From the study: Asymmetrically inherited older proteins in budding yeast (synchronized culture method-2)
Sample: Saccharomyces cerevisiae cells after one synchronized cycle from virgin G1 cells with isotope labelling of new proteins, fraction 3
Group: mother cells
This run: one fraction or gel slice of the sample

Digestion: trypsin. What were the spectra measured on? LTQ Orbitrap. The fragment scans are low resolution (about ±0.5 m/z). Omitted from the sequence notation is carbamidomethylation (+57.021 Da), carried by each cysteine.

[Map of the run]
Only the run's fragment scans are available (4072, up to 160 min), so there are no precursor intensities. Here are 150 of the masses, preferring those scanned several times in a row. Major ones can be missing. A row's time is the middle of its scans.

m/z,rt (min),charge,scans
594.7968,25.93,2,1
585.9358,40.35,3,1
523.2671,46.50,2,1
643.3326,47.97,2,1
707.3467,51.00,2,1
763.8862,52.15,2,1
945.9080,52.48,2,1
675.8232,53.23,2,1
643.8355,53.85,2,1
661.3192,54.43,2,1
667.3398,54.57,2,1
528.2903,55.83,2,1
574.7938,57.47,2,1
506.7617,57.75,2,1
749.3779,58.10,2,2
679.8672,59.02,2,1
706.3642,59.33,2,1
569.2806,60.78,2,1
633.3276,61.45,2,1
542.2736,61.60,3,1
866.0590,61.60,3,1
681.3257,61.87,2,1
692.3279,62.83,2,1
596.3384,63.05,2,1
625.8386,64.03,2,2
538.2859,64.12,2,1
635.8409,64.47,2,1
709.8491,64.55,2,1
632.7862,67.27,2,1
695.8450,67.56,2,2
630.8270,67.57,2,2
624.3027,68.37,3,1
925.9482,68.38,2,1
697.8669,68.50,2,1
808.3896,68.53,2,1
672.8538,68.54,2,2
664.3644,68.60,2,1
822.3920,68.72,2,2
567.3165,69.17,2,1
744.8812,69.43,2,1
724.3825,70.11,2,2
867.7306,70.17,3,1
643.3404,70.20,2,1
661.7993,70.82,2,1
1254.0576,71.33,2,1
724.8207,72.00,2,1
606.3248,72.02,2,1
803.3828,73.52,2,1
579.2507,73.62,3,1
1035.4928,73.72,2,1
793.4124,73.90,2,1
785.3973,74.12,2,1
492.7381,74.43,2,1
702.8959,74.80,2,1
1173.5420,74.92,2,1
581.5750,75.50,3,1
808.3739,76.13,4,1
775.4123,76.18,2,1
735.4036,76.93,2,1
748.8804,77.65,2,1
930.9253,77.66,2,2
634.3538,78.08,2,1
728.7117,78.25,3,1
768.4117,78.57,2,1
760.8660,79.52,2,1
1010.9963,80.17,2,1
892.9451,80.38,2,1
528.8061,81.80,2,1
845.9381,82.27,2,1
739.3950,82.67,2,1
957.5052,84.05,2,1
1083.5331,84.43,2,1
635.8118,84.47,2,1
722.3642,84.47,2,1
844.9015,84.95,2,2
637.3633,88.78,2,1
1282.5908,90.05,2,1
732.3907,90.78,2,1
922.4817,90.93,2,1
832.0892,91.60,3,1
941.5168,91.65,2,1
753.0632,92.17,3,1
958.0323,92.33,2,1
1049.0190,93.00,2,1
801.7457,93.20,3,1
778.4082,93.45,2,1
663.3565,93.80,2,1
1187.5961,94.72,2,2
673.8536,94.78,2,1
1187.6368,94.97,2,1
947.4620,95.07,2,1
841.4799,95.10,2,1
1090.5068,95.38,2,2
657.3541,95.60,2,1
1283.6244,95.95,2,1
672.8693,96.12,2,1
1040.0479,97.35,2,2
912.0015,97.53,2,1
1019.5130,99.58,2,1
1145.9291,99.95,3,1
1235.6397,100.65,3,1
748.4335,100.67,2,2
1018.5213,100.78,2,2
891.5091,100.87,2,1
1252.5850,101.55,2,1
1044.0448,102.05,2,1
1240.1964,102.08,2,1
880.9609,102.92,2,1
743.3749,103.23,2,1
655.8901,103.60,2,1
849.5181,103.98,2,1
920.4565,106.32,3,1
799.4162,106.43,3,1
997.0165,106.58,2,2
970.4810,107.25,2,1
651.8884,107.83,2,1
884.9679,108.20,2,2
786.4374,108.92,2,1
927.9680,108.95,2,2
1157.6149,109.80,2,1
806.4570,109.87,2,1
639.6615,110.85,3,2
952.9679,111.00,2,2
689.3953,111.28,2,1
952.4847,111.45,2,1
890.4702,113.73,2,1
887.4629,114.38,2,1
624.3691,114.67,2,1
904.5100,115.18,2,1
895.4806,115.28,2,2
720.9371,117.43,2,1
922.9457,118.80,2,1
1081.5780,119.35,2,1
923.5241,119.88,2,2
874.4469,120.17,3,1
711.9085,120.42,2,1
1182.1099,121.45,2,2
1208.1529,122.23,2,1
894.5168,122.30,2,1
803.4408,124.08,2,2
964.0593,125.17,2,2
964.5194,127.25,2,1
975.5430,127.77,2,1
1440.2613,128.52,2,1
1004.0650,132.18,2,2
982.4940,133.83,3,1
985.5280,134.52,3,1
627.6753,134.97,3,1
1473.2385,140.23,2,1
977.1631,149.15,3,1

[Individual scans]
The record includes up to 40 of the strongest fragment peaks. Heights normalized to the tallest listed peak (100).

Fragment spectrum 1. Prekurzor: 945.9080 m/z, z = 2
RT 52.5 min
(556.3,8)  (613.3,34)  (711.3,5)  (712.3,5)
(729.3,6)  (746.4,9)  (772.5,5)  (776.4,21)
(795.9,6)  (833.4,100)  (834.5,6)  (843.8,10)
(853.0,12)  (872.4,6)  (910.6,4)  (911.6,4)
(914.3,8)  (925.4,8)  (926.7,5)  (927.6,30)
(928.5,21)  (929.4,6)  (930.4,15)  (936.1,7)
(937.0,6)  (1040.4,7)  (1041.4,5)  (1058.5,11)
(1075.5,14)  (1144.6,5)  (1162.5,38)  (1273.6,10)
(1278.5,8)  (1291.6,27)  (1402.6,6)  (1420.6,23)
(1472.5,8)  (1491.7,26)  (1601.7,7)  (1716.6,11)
Rank 1: GENVAEESEIGYGHEDR (very high)
From: Myosin tail region-interacting protein MTI1 (BBC1, P47068)
Fragment assignments: {"556.3": "y_4", "613.3": "y_5", "711.3": "b_7-H2O", "712.3": "b_7-NH3", "729.3": "b_7", "746.4": "y_13^2", "776.4": "y_6", "795.9": "y_14^2", "833.4": "y_7", "834.5": "y_7+i", "853.0": "y_15^2", "1040.4": "b_10-H2O", "1058.5": "b_10", "1075.5": "y_9", "1144.6": "y_10-H2O", "1162.5": "y_10", "1273.6": "y_11-H2O", "1278.5": "b_12", "1291.6": "y_11", "1402.6": "y_12-H2O", "1420.6": "y_12", "1472.5": "b_14", "1491.7": "y_13", "1601.7": "b_15"}

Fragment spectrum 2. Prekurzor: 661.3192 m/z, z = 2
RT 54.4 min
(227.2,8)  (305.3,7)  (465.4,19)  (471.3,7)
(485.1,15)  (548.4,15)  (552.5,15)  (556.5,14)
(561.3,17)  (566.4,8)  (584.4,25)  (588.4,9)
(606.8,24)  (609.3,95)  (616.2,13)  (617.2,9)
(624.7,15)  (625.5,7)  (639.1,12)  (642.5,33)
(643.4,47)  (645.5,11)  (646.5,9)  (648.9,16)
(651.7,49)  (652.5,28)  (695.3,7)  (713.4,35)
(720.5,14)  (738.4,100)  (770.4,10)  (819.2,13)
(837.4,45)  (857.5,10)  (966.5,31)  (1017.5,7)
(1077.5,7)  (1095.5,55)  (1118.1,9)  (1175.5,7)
Rank 1: LLEEVEGSCTGK (very high)
From: DNA-directed RNA polymerase II subunit RPB7 (RPB7, P34087)
Fragment assignments: {"227.2": "b_2", "305.3": "y_3", "465.4": "y_4", "548.4": "y_10^2", "552.5": "y_5", "566.4": "b_5-H2O", "584.4": "b_5", "609.3": "y_6", "695.3": "b_6-H2O", "713.4": "b_6", "738.4": "y_7", "770.4": "b_7", "837.4": "y_8", "857.5": "b_8", "966.5": "y_9", "1017.5": "b_9", "1077.5": "y_10-H2O", "1095.5": "y_10", "1175.5": "b_11"}

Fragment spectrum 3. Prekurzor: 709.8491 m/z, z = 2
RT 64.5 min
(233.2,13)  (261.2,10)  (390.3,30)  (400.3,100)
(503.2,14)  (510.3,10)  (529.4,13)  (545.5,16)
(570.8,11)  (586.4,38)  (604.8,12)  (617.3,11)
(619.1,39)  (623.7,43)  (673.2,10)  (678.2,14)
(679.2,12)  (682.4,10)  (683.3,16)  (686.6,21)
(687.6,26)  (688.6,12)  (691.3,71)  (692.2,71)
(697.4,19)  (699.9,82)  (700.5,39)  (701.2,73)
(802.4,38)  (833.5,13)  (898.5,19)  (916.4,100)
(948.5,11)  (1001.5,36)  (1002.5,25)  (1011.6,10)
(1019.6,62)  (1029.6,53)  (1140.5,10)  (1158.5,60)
Rank 1: FIEINTDGEPQR (very high)
From: CCR4-Not complex 3'-5'-exoribonuclease subunit Ccr4 (CCR4, P31384)
Fragment assignments: {"233.2": "a_2", "261.2": "b_2", "390.3": "b_3", "400.3": "y_3", "529.4": "y_4", "570.8": "y_10-H2O^2", "586.4": "y_5", "617.3": "b_5", "683.3": "y_6-H2O", "701.2": "parent-H2O^2", "802.4": "y_7", "833.5": "b_7", "898.5": "y_8-H2O", "916.4": "y_8", "1001.5": "b_9-H2O", "1011.6": "y_9-H2O", "1019.6": "b_9", "1029.6": "y_9", "1140.5": "y_10-H2O", "1158.5": "y_10"}

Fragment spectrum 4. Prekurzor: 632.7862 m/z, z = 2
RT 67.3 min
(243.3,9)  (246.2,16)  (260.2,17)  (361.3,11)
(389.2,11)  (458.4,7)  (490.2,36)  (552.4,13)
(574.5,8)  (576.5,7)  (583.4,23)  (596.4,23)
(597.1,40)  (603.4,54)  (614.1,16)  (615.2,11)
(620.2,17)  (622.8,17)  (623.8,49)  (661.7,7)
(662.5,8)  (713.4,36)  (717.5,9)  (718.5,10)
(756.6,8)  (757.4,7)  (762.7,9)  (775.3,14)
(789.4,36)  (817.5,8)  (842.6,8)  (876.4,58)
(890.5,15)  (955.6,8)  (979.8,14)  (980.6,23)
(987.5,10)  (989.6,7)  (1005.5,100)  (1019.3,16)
Rank 1: VCESWIEDAR (very high)
From: MICOS complex subunit MIC60 (MIC60, P36112)
Fragment assignments: {"246.2": "y_2", "260.2": "b_2", "361.3": "y_3 or a_3", "389.2": "b_3", "458.4": "b_4-H2O", "490.2": "y_4", "583.4": "y_9^2", "603.4": "y_5", "623.8": "parent-H2O^2", "775.3": "b_6", "789.4": "y_6", "876.4": "y_7", "987.5": "y_8-H2O", "1005.5": "y_8", "1019.3": "b_8"}

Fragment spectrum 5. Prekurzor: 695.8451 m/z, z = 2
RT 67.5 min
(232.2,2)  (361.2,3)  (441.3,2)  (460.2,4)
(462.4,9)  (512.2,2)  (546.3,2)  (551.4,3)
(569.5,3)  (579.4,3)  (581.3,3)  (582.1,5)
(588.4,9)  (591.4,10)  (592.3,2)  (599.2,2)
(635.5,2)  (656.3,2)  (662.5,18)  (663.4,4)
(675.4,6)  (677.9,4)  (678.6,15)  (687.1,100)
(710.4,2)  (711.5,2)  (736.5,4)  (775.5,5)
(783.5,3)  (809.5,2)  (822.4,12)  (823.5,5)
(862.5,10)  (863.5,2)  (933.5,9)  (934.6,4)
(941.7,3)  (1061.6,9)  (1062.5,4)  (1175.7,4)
Rank 1: QSLEASLAETEGR (very high)
From: Keratin, type I cytoskeletal 10 (KRT10, P13645, Homo sapiens) (or a close relative), a common contaminant
Fragment assignments: {"232.2": "y_2", "361.2": "y_3", "441.3": "b_4-NH3", "462.4": "y_4", "512.2": "b_5-NH3", "579.4": "y_11-H2O^2", "588.4": "y_11^2 or a_6", "591.4": "y_5", "592.3": "y_5+i", "662.5": "y_6", "663.4": "y_6+i", "687.1": "parent-H2O^2", "775.5": "y_7", "783.5": "b_8-NH3", "862.5": "y_8", "863.5": "y_8+i", "933.5": "y_9", "934.6": "y_9+i", "1175.7": "y_11"}

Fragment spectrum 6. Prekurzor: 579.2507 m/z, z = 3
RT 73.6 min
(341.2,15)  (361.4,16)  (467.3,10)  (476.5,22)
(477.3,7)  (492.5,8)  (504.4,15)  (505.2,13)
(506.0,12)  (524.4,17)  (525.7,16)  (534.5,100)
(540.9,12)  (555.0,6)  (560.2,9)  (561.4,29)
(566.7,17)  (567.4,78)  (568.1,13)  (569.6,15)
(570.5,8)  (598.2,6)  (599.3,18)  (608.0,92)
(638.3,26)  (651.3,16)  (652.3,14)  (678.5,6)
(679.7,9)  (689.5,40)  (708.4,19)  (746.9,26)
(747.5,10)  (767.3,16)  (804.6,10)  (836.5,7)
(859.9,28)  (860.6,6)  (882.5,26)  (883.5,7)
Rank 1: QDDYFGKDENYWR (very high)
From: Mannosyl-oligosaccharide glucosidase (CWH41, P53008)
Fragment assignments: {"341.2": "b_3-H2O", "361.4": "y_2", "476.5": "b_8-H2O^2", "524.4": "y_3", "534.5": "y_8^2", "540.9": "b_9-H2O^2", "608.0": "y_9^2", "638.3": "y_4", "651.3": "b_5-H2O", "689.5": "y_10^2", "708.4": "b_6-H2O", "746.9": "y_11^2", "767.3": "y_5", "804.6": "y_12^2", "836.5": "b_7-H2O", "882.5": "y_6", "883.5": "y_6+i"}

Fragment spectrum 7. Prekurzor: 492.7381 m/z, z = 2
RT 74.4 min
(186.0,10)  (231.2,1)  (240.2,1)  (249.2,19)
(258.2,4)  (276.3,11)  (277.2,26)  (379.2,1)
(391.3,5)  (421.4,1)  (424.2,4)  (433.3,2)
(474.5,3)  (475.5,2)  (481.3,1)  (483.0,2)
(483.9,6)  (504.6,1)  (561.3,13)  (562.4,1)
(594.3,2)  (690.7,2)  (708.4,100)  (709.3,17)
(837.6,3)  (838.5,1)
Rank 1: FEFGIDEK (very high)
From: Phosphoribosylaminoimidazole-succinocarboxamide synthase (ADE1, P27616)
Fragment assignments: {"249.2": "a_2", "258.2": "y_2-H2O", "276.3": "y_2", "277.2": "b_2", "391.3": "y_3", "424.2": "b_3", "481.3": "b_4", "483.9": "parent-H2O^2", "561.3": "y_5", "562.4": "y_5+i", "594.3": "b_5", "708.4": "y_6", "837.6": "y_7"}

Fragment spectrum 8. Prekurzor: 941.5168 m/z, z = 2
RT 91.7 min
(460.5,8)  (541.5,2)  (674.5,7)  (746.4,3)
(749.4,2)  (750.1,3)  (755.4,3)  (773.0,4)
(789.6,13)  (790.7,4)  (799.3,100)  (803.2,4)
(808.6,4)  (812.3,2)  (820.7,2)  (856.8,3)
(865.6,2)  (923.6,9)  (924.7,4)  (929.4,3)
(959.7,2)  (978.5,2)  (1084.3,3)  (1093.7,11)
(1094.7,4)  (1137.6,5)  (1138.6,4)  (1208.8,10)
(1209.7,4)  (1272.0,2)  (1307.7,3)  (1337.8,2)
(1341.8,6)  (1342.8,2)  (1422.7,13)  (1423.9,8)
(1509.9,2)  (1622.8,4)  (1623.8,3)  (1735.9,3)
Rank 1: LGDVRPLNIDDVDSIIK (very high)
From: Homocitrate synthase, mitochondrial (LYS21, Q12122)
Fragment assignments: {"460.5": "y_4", "541.5": "b_5", "674.5": "y_6", "789.6": "y_7", "790.7": "y_7+i", "799.3": "y_14^2", "856.8": "y_15^2", "865.6": "b_8", "978.5": "b_9", "1093.7": "b_10", "1094.7": "b_10+i", "1208.8": "b_11", "1209.7": "b_11+i", "1307.7": "b_12", "1341.8": "y_12", "1342.8": "y_12+i", "1422.7": "b_13", "1423.9": "b_13+i", "1509.9": "b_14", "1622.8": "b_15", "1623.8": "b_15+i", "1735.9": "b_16"}

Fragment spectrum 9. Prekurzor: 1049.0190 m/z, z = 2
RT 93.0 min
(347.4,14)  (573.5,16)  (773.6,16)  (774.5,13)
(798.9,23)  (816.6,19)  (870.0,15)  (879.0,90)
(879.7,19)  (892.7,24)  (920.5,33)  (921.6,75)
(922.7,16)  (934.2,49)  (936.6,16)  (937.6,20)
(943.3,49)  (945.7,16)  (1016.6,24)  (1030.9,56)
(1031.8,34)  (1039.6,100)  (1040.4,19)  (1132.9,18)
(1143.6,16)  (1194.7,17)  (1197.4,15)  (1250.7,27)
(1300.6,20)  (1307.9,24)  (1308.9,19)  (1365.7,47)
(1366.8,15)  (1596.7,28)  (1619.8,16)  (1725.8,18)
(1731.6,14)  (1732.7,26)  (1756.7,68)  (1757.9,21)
Rank 1: IVQPFFDSFAEEQNANIK (high)
From: tRNA (guanosine(18)-2'-O)-methyltransferase (TRM3, Q07527)
Fragment assignments: {"573.5": "y_10-H2O^2", "816.6": "y_7", "870.0": "y_15-H2O^2", "879.0": "y_15^2", "934.2": "y_16-H2O^2 or b_8", "943.3": "y_16^2", "945.7": "y_8", "1016.6": "y_9", "1039.6": "parent-H2O^2", "1250.7": "y_11", "1365.7": "y_12", "1366.8": "y_12+i", "1756.7": "y_15", "1757.9": "y_15+i"}

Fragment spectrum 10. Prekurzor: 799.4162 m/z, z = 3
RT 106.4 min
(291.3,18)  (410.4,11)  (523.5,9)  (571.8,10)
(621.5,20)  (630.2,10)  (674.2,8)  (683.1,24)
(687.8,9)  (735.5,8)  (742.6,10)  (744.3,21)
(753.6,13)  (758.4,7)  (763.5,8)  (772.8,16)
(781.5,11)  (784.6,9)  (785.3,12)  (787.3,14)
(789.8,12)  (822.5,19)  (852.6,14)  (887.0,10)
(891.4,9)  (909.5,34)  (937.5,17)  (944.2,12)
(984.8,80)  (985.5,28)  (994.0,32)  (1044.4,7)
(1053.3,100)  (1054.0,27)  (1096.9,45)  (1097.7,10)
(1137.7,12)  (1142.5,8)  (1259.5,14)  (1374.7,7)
Rank 1: TPVGACATSVESVDIGVETILSGK[Label:13C(6)] (high)
From: Fatty acid synthase subunit alpha (FAS2, P19097)
Fragment assignments: {"410.4": "y_4", "523.5": "y_5", "571.8": "b_12-H2O^2", "621.5": "b_13-H2O^2", "630.2": "b_13^2", "687.8": "b_14^2", "735.5": "y_7-H2O or b_15-H2O^2", "744.3": "b_15^2", "753.6": "y_7", "758.4": "b_8", "772.8": "b_16^2", "822.5": "b_17^2", "852.6": "y_8", "887.0": "b_18^2", "909.5": "y_9", "937.5": "b_19^2", "984.8": "b_20-H2O^2", "994.0": "b_20^2", "1137.7": "y_11", "1142.5": "b_12-H2O", "1259.5": "b_13", "1374.7": "b_14"}

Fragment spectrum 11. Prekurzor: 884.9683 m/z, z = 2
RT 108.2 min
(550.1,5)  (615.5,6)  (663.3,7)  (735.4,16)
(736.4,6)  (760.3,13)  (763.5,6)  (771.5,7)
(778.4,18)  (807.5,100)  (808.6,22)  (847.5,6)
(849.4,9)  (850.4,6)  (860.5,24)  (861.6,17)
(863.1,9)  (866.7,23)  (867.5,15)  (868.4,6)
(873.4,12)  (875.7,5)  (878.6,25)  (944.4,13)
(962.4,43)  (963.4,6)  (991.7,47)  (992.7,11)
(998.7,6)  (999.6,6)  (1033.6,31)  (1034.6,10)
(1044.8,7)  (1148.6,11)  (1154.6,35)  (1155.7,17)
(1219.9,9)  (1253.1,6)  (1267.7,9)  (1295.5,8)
Rank 1: IDSGELYIAPQLFFR (high)
From: Uncharacterized protein YMR196W (YMR196W, Q04336)
Fragment assignments: {"615.5": "b_6", "760.3": "b_7-H2O", "778.4": "b_7", "807.5": "y_6", "808.6": "y_6+i", "873.4": "b_8-H2O", "878.6": "y_7", "944.4": "b_9-H2O", "962.4": "b_9", "963.4": "b_9+i", "991.7": "y_8", "992.7": "y_8+i", "1154.6": "y_9", "1155.7": "y_9+i", "1267.7": "y_10"}

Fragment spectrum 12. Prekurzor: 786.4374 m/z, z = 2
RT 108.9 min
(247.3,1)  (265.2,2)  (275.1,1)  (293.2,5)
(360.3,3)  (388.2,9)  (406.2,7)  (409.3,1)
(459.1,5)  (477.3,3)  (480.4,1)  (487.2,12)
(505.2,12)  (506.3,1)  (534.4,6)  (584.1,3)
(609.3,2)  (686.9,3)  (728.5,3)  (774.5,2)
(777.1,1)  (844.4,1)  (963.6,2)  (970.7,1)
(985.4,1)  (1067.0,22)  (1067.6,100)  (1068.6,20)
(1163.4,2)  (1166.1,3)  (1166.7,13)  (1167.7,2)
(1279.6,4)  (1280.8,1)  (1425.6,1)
Rank 1: EYIVPEILEAYVK[Label:13C(6)] (high)
From: Mitochondrial import inner membrane translocase subunit TIM44 (TIM44, Q01852)
Fragment assignments: {"265.2": "a_2", "275.1": "b_2-H2O", "293.2": "b_2", "388.2": "b_3-H2O", "406.2": "b_3", "477.3": "a_4", "487.2": "b_4-H2O", "505.2": "b_4", "506.3": "b_4+i", "534.4": "y_9^2", "728.5": "y_6", "844.4": "b_7", "1067.6": "y_9", "1166.7": "y_10", "1167.7": "y_10+i", "1279.6": "y_11", "1280.8": "y_11+i"}

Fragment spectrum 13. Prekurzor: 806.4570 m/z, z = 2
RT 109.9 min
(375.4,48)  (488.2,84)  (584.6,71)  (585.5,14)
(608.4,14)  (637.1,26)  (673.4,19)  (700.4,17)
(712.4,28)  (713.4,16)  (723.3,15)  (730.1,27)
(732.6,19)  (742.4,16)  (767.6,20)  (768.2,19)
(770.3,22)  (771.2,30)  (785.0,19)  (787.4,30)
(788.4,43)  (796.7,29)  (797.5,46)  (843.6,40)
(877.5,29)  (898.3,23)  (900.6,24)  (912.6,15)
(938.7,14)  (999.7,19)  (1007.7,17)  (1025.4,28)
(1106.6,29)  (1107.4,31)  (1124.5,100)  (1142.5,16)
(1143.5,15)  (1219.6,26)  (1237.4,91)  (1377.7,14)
Rank 1: QIEELVEAIVLPMK (very high)
From: 26S proteasome regulatory subunit 6A (RPT5, P33297)
Fragment assignments: {"375.4": "y_3", "488.2": "y_4", "700.4": "y_6", "712.4": "b_6", "713.4": "b_6+i", "742.4": "y_13^2", "771.2": "y_7", "797.5": "parent-H2O^2", "900.6": "y_8", "912.6": "b_8", "999.7": "y_9", "1025.4": "b_9", "1106.6": "b_10-H2O", "1107.4": "b_10-NH3", "1124.5": "b_10", "1219.6": "b_11-H2O", "1237.4": "b_11"}

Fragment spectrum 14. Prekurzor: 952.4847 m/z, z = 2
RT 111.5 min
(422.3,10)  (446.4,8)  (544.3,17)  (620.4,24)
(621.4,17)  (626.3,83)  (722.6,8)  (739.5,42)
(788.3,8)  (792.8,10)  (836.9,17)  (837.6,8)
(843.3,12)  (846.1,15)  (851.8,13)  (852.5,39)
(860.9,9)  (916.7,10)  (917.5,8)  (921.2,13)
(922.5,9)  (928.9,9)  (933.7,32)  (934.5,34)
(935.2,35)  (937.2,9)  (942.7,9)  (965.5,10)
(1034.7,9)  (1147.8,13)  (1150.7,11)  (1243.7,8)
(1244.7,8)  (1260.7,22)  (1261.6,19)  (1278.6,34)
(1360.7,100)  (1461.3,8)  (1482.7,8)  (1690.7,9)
Rank 1: NVDNTPLNALLLGFCDK (very high)
From: Meiotic sister-chromatid recombination protein 6, mitochondrial (MSC6, Q08818)
Fragment assignments: {"422.3": "y_3", "544.3": "b_5", "626.3": "y_5", "739.5": "y_6", "788.3": "y_14^2", "846.1": "y_15^2", "852.5": "y_7", "922.5": "b_9-NH3", "965.5": "y_8", "1034.7": "b_10-H2O", "1147.8": "b_11-H2O", "1150.7": "y_10", "1260.7": "b_12-H2O", "1261.6": "b_12-H2O+i", "1278.6": "b_12", "1360.7": "y_12", "1482.7": "b_14", "1690.7": "y_15"}

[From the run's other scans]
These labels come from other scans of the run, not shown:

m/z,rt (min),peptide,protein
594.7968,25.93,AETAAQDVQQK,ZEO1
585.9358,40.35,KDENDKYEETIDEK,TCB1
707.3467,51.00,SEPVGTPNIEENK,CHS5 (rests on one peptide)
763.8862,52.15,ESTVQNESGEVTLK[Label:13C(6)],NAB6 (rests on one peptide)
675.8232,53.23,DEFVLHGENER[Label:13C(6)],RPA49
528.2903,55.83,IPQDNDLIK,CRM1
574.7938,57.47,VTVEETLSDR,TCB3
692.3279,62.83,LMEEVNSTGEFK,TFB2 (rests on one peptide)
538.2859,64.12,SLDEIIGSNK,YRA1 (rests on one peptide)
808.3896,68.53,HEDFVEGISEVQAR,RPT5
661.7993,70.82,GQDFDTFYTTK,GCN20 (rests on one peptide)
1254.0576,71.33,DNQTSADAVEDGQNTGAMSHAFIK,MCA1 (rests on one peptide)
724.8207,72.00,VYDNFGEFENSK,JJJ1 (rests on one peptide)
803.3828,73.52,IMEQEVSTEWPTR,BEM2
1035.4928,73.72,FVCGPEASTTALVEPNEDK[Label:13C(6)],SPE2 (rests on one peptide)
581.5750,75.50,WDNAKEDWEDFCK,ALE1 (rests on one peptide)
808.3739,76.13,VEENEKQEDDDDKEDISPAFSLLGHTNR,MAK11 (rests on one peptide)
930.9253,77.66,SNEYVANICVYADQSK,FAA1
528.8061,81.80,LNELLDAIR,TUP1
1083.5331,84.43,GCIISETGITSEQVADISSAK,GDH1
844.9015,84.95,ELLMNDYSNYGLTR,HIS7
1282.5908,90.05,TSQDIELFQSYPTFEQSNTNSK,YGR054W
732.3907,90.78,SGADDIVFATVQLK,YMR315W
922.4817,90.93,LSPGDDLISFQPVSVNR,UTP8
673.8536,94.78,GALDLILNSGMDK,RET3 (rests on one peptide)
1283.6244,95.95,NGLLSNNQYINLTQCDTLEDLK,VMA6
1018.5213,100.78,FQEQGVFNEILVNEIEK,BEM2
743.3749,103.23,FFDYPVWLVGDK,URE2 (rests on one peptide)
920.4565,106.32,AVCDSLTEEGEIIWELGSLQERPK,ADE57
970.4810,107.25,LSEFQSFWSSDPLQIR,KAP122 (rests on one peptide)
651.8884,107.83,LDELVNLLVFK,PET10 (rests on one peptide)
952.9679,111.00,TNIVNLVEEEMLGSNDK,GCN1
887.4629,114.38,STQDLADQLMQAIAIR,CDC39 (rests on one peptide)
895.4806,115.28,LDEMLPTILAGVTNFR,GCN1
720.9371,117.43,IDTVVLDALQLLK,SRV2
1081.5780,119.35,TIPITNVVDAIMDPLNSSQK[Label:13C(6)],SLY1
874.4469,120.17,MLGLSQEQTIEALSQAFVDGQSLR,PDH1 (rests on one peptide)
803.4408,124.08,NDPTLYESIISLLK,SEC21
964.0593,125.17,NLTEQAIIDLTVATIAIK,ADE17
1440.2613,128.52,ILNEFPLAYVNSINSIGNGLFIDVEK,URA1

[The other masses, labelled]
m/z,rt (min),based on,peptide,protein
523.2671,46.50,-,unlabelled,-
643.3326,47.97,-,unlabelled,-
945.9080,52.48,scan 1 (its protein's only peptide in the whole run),GENVAEESEIGYGHEDR,BBC1 (rests on one peptide)
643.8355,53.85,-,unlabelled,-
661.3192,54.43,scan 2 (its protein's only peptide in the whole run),LLEEVEGSCTGK,RPB7 (rests on one peptide)
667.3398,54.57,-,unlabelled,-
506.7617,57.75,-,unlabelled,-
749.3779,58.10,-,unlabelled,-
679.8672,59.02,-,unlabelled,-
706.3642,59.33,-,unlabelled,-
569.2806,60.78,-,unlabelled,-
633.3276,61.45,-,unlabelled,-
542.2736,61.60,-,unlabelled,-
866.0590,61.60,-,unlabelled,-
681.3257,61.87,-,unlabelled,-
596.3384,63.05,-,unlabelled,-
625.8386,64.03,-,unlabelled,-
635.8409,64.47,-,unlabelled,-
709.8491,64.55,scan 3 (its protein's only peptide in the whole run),FIEINTDGEPQR,CCR4 (rests on one peptide)
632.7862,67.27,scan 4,VCESWIEDAR,MIC60
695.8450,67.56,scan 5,QSLEASLAETEGR,"KRT10 of Homo sapiens (or a close relative), a contaminant"
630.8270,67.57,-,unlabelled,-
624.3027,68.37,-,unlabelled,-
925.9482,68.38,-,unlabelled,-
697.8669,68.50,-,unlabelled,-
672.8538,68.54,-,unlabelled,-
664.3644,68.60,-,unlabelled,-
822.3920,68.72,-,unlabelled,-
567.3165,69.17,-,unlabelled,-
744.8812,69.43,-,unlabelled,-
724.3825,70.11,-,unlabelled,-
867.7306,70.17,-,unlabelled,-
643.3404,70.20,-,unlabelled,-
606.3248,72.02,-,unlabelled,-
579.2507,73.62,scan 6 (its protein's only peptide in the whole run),QDDYFGKDENYWR,CWH41 (rests on one peptide)
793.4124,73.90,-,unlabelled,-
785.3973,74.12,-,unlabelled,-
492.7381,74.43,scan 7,FEFGIDEK,ADE1
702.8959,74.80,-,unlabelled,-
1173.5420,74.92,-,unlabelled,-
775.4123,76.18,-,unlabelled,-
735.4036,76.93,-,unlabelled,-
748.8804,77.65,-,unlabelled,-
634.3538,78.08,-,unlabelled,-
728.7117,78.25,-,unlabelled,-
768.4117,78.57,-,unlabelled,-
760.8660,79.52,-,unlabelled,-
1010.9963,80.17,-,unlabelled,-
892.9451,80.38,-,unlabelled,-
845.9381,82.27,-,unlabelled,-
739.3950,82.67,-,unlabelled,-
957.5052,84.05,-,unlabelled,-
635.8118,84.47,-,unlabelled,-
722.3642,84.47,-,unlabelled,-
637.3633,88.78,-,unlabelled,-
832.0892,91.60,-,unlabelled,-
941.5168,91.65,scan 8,LGDVRPLNIDDVDSIIK,LYS21
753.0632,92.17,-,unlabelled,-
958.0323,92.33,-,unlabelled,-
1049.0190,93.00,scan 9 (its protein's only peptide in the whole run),IVQPFFDSFAEEQNANIK,TRM3 (rests on one peptide)
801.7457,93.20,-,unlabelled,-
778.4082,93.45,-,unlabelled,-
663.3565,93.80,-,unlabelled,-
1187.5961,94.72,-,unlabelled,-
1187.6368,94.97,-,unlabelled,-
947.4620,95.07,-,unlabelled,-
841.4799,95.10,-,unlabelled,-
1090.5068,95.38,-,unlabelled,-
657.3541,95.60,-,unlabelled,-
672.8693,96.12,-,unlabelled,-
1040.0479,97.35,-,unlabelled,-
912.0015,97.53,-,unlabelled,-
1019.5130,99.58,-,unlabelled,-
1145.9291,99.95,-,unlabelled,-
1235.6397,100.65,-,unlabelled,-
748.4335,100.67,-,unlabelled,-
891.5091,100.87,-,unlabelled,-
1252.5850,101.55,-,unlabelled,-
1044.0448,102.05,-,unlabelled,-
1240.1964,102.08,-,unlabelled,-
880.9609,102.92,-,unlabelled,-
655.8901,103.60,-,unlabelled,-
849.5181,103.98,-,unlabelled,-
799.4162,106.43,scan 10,TPVGACATSVESVDIGVETILSGK[Label:13C(6)],FAS2
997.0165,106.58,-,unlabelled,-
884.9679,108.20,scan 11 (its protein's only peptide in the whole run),IDSGELYIAPQLFFR,YMR196W (rests on one peptide)
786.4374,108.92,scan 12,EYIVPEILEAYVK[Label:13C(6)],TIM44
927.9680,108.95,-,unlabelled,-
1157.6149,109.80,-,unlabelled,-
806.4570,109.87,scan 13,QIEELVEAIVLPMK,RPT5
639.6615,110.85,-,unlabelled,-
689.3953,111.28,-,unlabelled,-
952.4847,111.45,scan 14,NVDNTPLNALLLGFCDK,MSC6
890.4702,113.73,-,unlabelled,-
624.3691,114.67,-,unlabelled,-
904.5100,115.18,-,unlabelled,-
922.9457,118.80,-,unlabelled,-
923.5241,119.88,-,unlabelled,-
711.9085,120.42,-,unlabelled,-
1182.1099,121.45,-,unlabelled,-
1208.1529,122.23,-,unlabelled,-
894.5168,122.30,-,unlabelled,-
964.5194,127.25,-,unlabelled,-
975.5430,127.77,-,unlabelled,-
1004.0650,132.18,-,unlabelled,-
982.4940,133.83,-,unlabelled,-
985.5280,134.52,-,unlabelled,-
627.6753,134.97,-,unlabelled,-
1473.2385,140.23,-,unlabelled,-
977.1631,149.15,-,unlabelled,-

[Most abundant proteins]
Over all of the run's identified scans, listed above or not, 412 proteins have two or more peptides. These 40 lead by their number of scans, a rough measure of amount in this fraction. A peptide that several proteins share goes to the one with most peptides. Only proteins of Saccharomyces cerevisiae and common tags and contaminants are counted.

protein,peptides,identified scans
"Elongation factor 3A (YEF3, P16521)",14,25
"Elongation factor 1-beta (EFB1, P32471)",2,21
"Pyruvate kinase 1 (CDC19, P00549)",6,18
"Heat shock protein SSA1 (SSA1, P10591)",8,17
"Plasma membrane ATPase 1 (PMA1, P05030)",8,17
"Pyruvate decarboxylase isozyme 1 (PDC1, P06169)",4,16
"Elongation factor 1-alpha (TEF1, P02994)",2,16
"Fatty acid synthase subunit alpha (FAS2, P19097)",7,15
"Fatty acid synthase subunit beta (FAS1, P07149)",10,13
"Elongation factor 2 (EFT1, P32324)",9,12
"Heat shock protein homolog SSE1 (SSE1, P32589)",7,12
"Valine--tRNA ligase, mitochondrial (VAS1, P07806)",10,11
"ATP-dependent molecular chaperone HSC82 (HSC82, P15108)",9,11
"Keratin, type I cytoskeletal 9 (KRT9, P35527, Homo sapiens), a common contaminant",7,11
"Heat shock protein 60, mitochondrial (HSP60, P19882)",5,11
"Fructose-bisphosphate aldolase (FBA1, P14540)",3,11
"Serine--tRNA ligase, cytoplasmic (SES1, P07284)",8,10
"Enolase 2 (ENO2, P00925)",6,10
"Bifunctional purine biosynthesis protein ADE17 (ADE17, P38009)",6,9
"Ketol-acid reductoisomerase, mitochondrial (ILV5, P06168)",4,9
"Magnesium-activated aldehyde dehydrogenase, cytosolic (ALD6, P54115)",3,9
"Small ribosomal subunit protein uS3 (RPS3, P05750)",2,9
"ATP-dependent 6-phosphofructokinase subunit alpha (PFK1, P16861)",6,8
"[NU+] prion formation protein 1 (NEW1, Q08972)",6,8
"Protein BMH1 (BMH1, P29311)",4,8
"Enolase 1 (ENO1, P00924)",3,8
"Large ribosomal subunit protein uL4A (RPL4A, P10664) (or a close relative)",2,8
"Large ribosomal subunit protein eL18B (RPL18B, P0CX50)",2,8
"Multifunctional protein URA2 (URA2, P07259)",7,7
"Phosphoribosylformylglycinamidine synthase (ADE6, P38972)",7,7
"Ribosome-associated molecular chaperone SSB2 (SSB2, P40150)",6,7
"Acetyl-CoA carboxylase (ACC1, Q00955)",5,7
"Actin cytoskeleton-regulatory complex protein PAN1 (PAN1, P32521)",5,7
"eIF-2-alpha kinase activator GCN1 (GCN1, P33892)",5,7
"Hexokinase-2 (HXK2, P04807)",5,7
"ATP synthase subunit beta, mitochondrial (ATP2, P00830)",5,7
"Deoxyhypusine hydroxylase (LIA1, P47120)",4,7
"Peroxiredoxin AHP1 (AHP1, P38013)",3,7
"Triosephosphate isomerase (TPI1, P00942)",3,7
"ATP-dependent RNA helicase DBP2 (DBP2, P24783)",6,6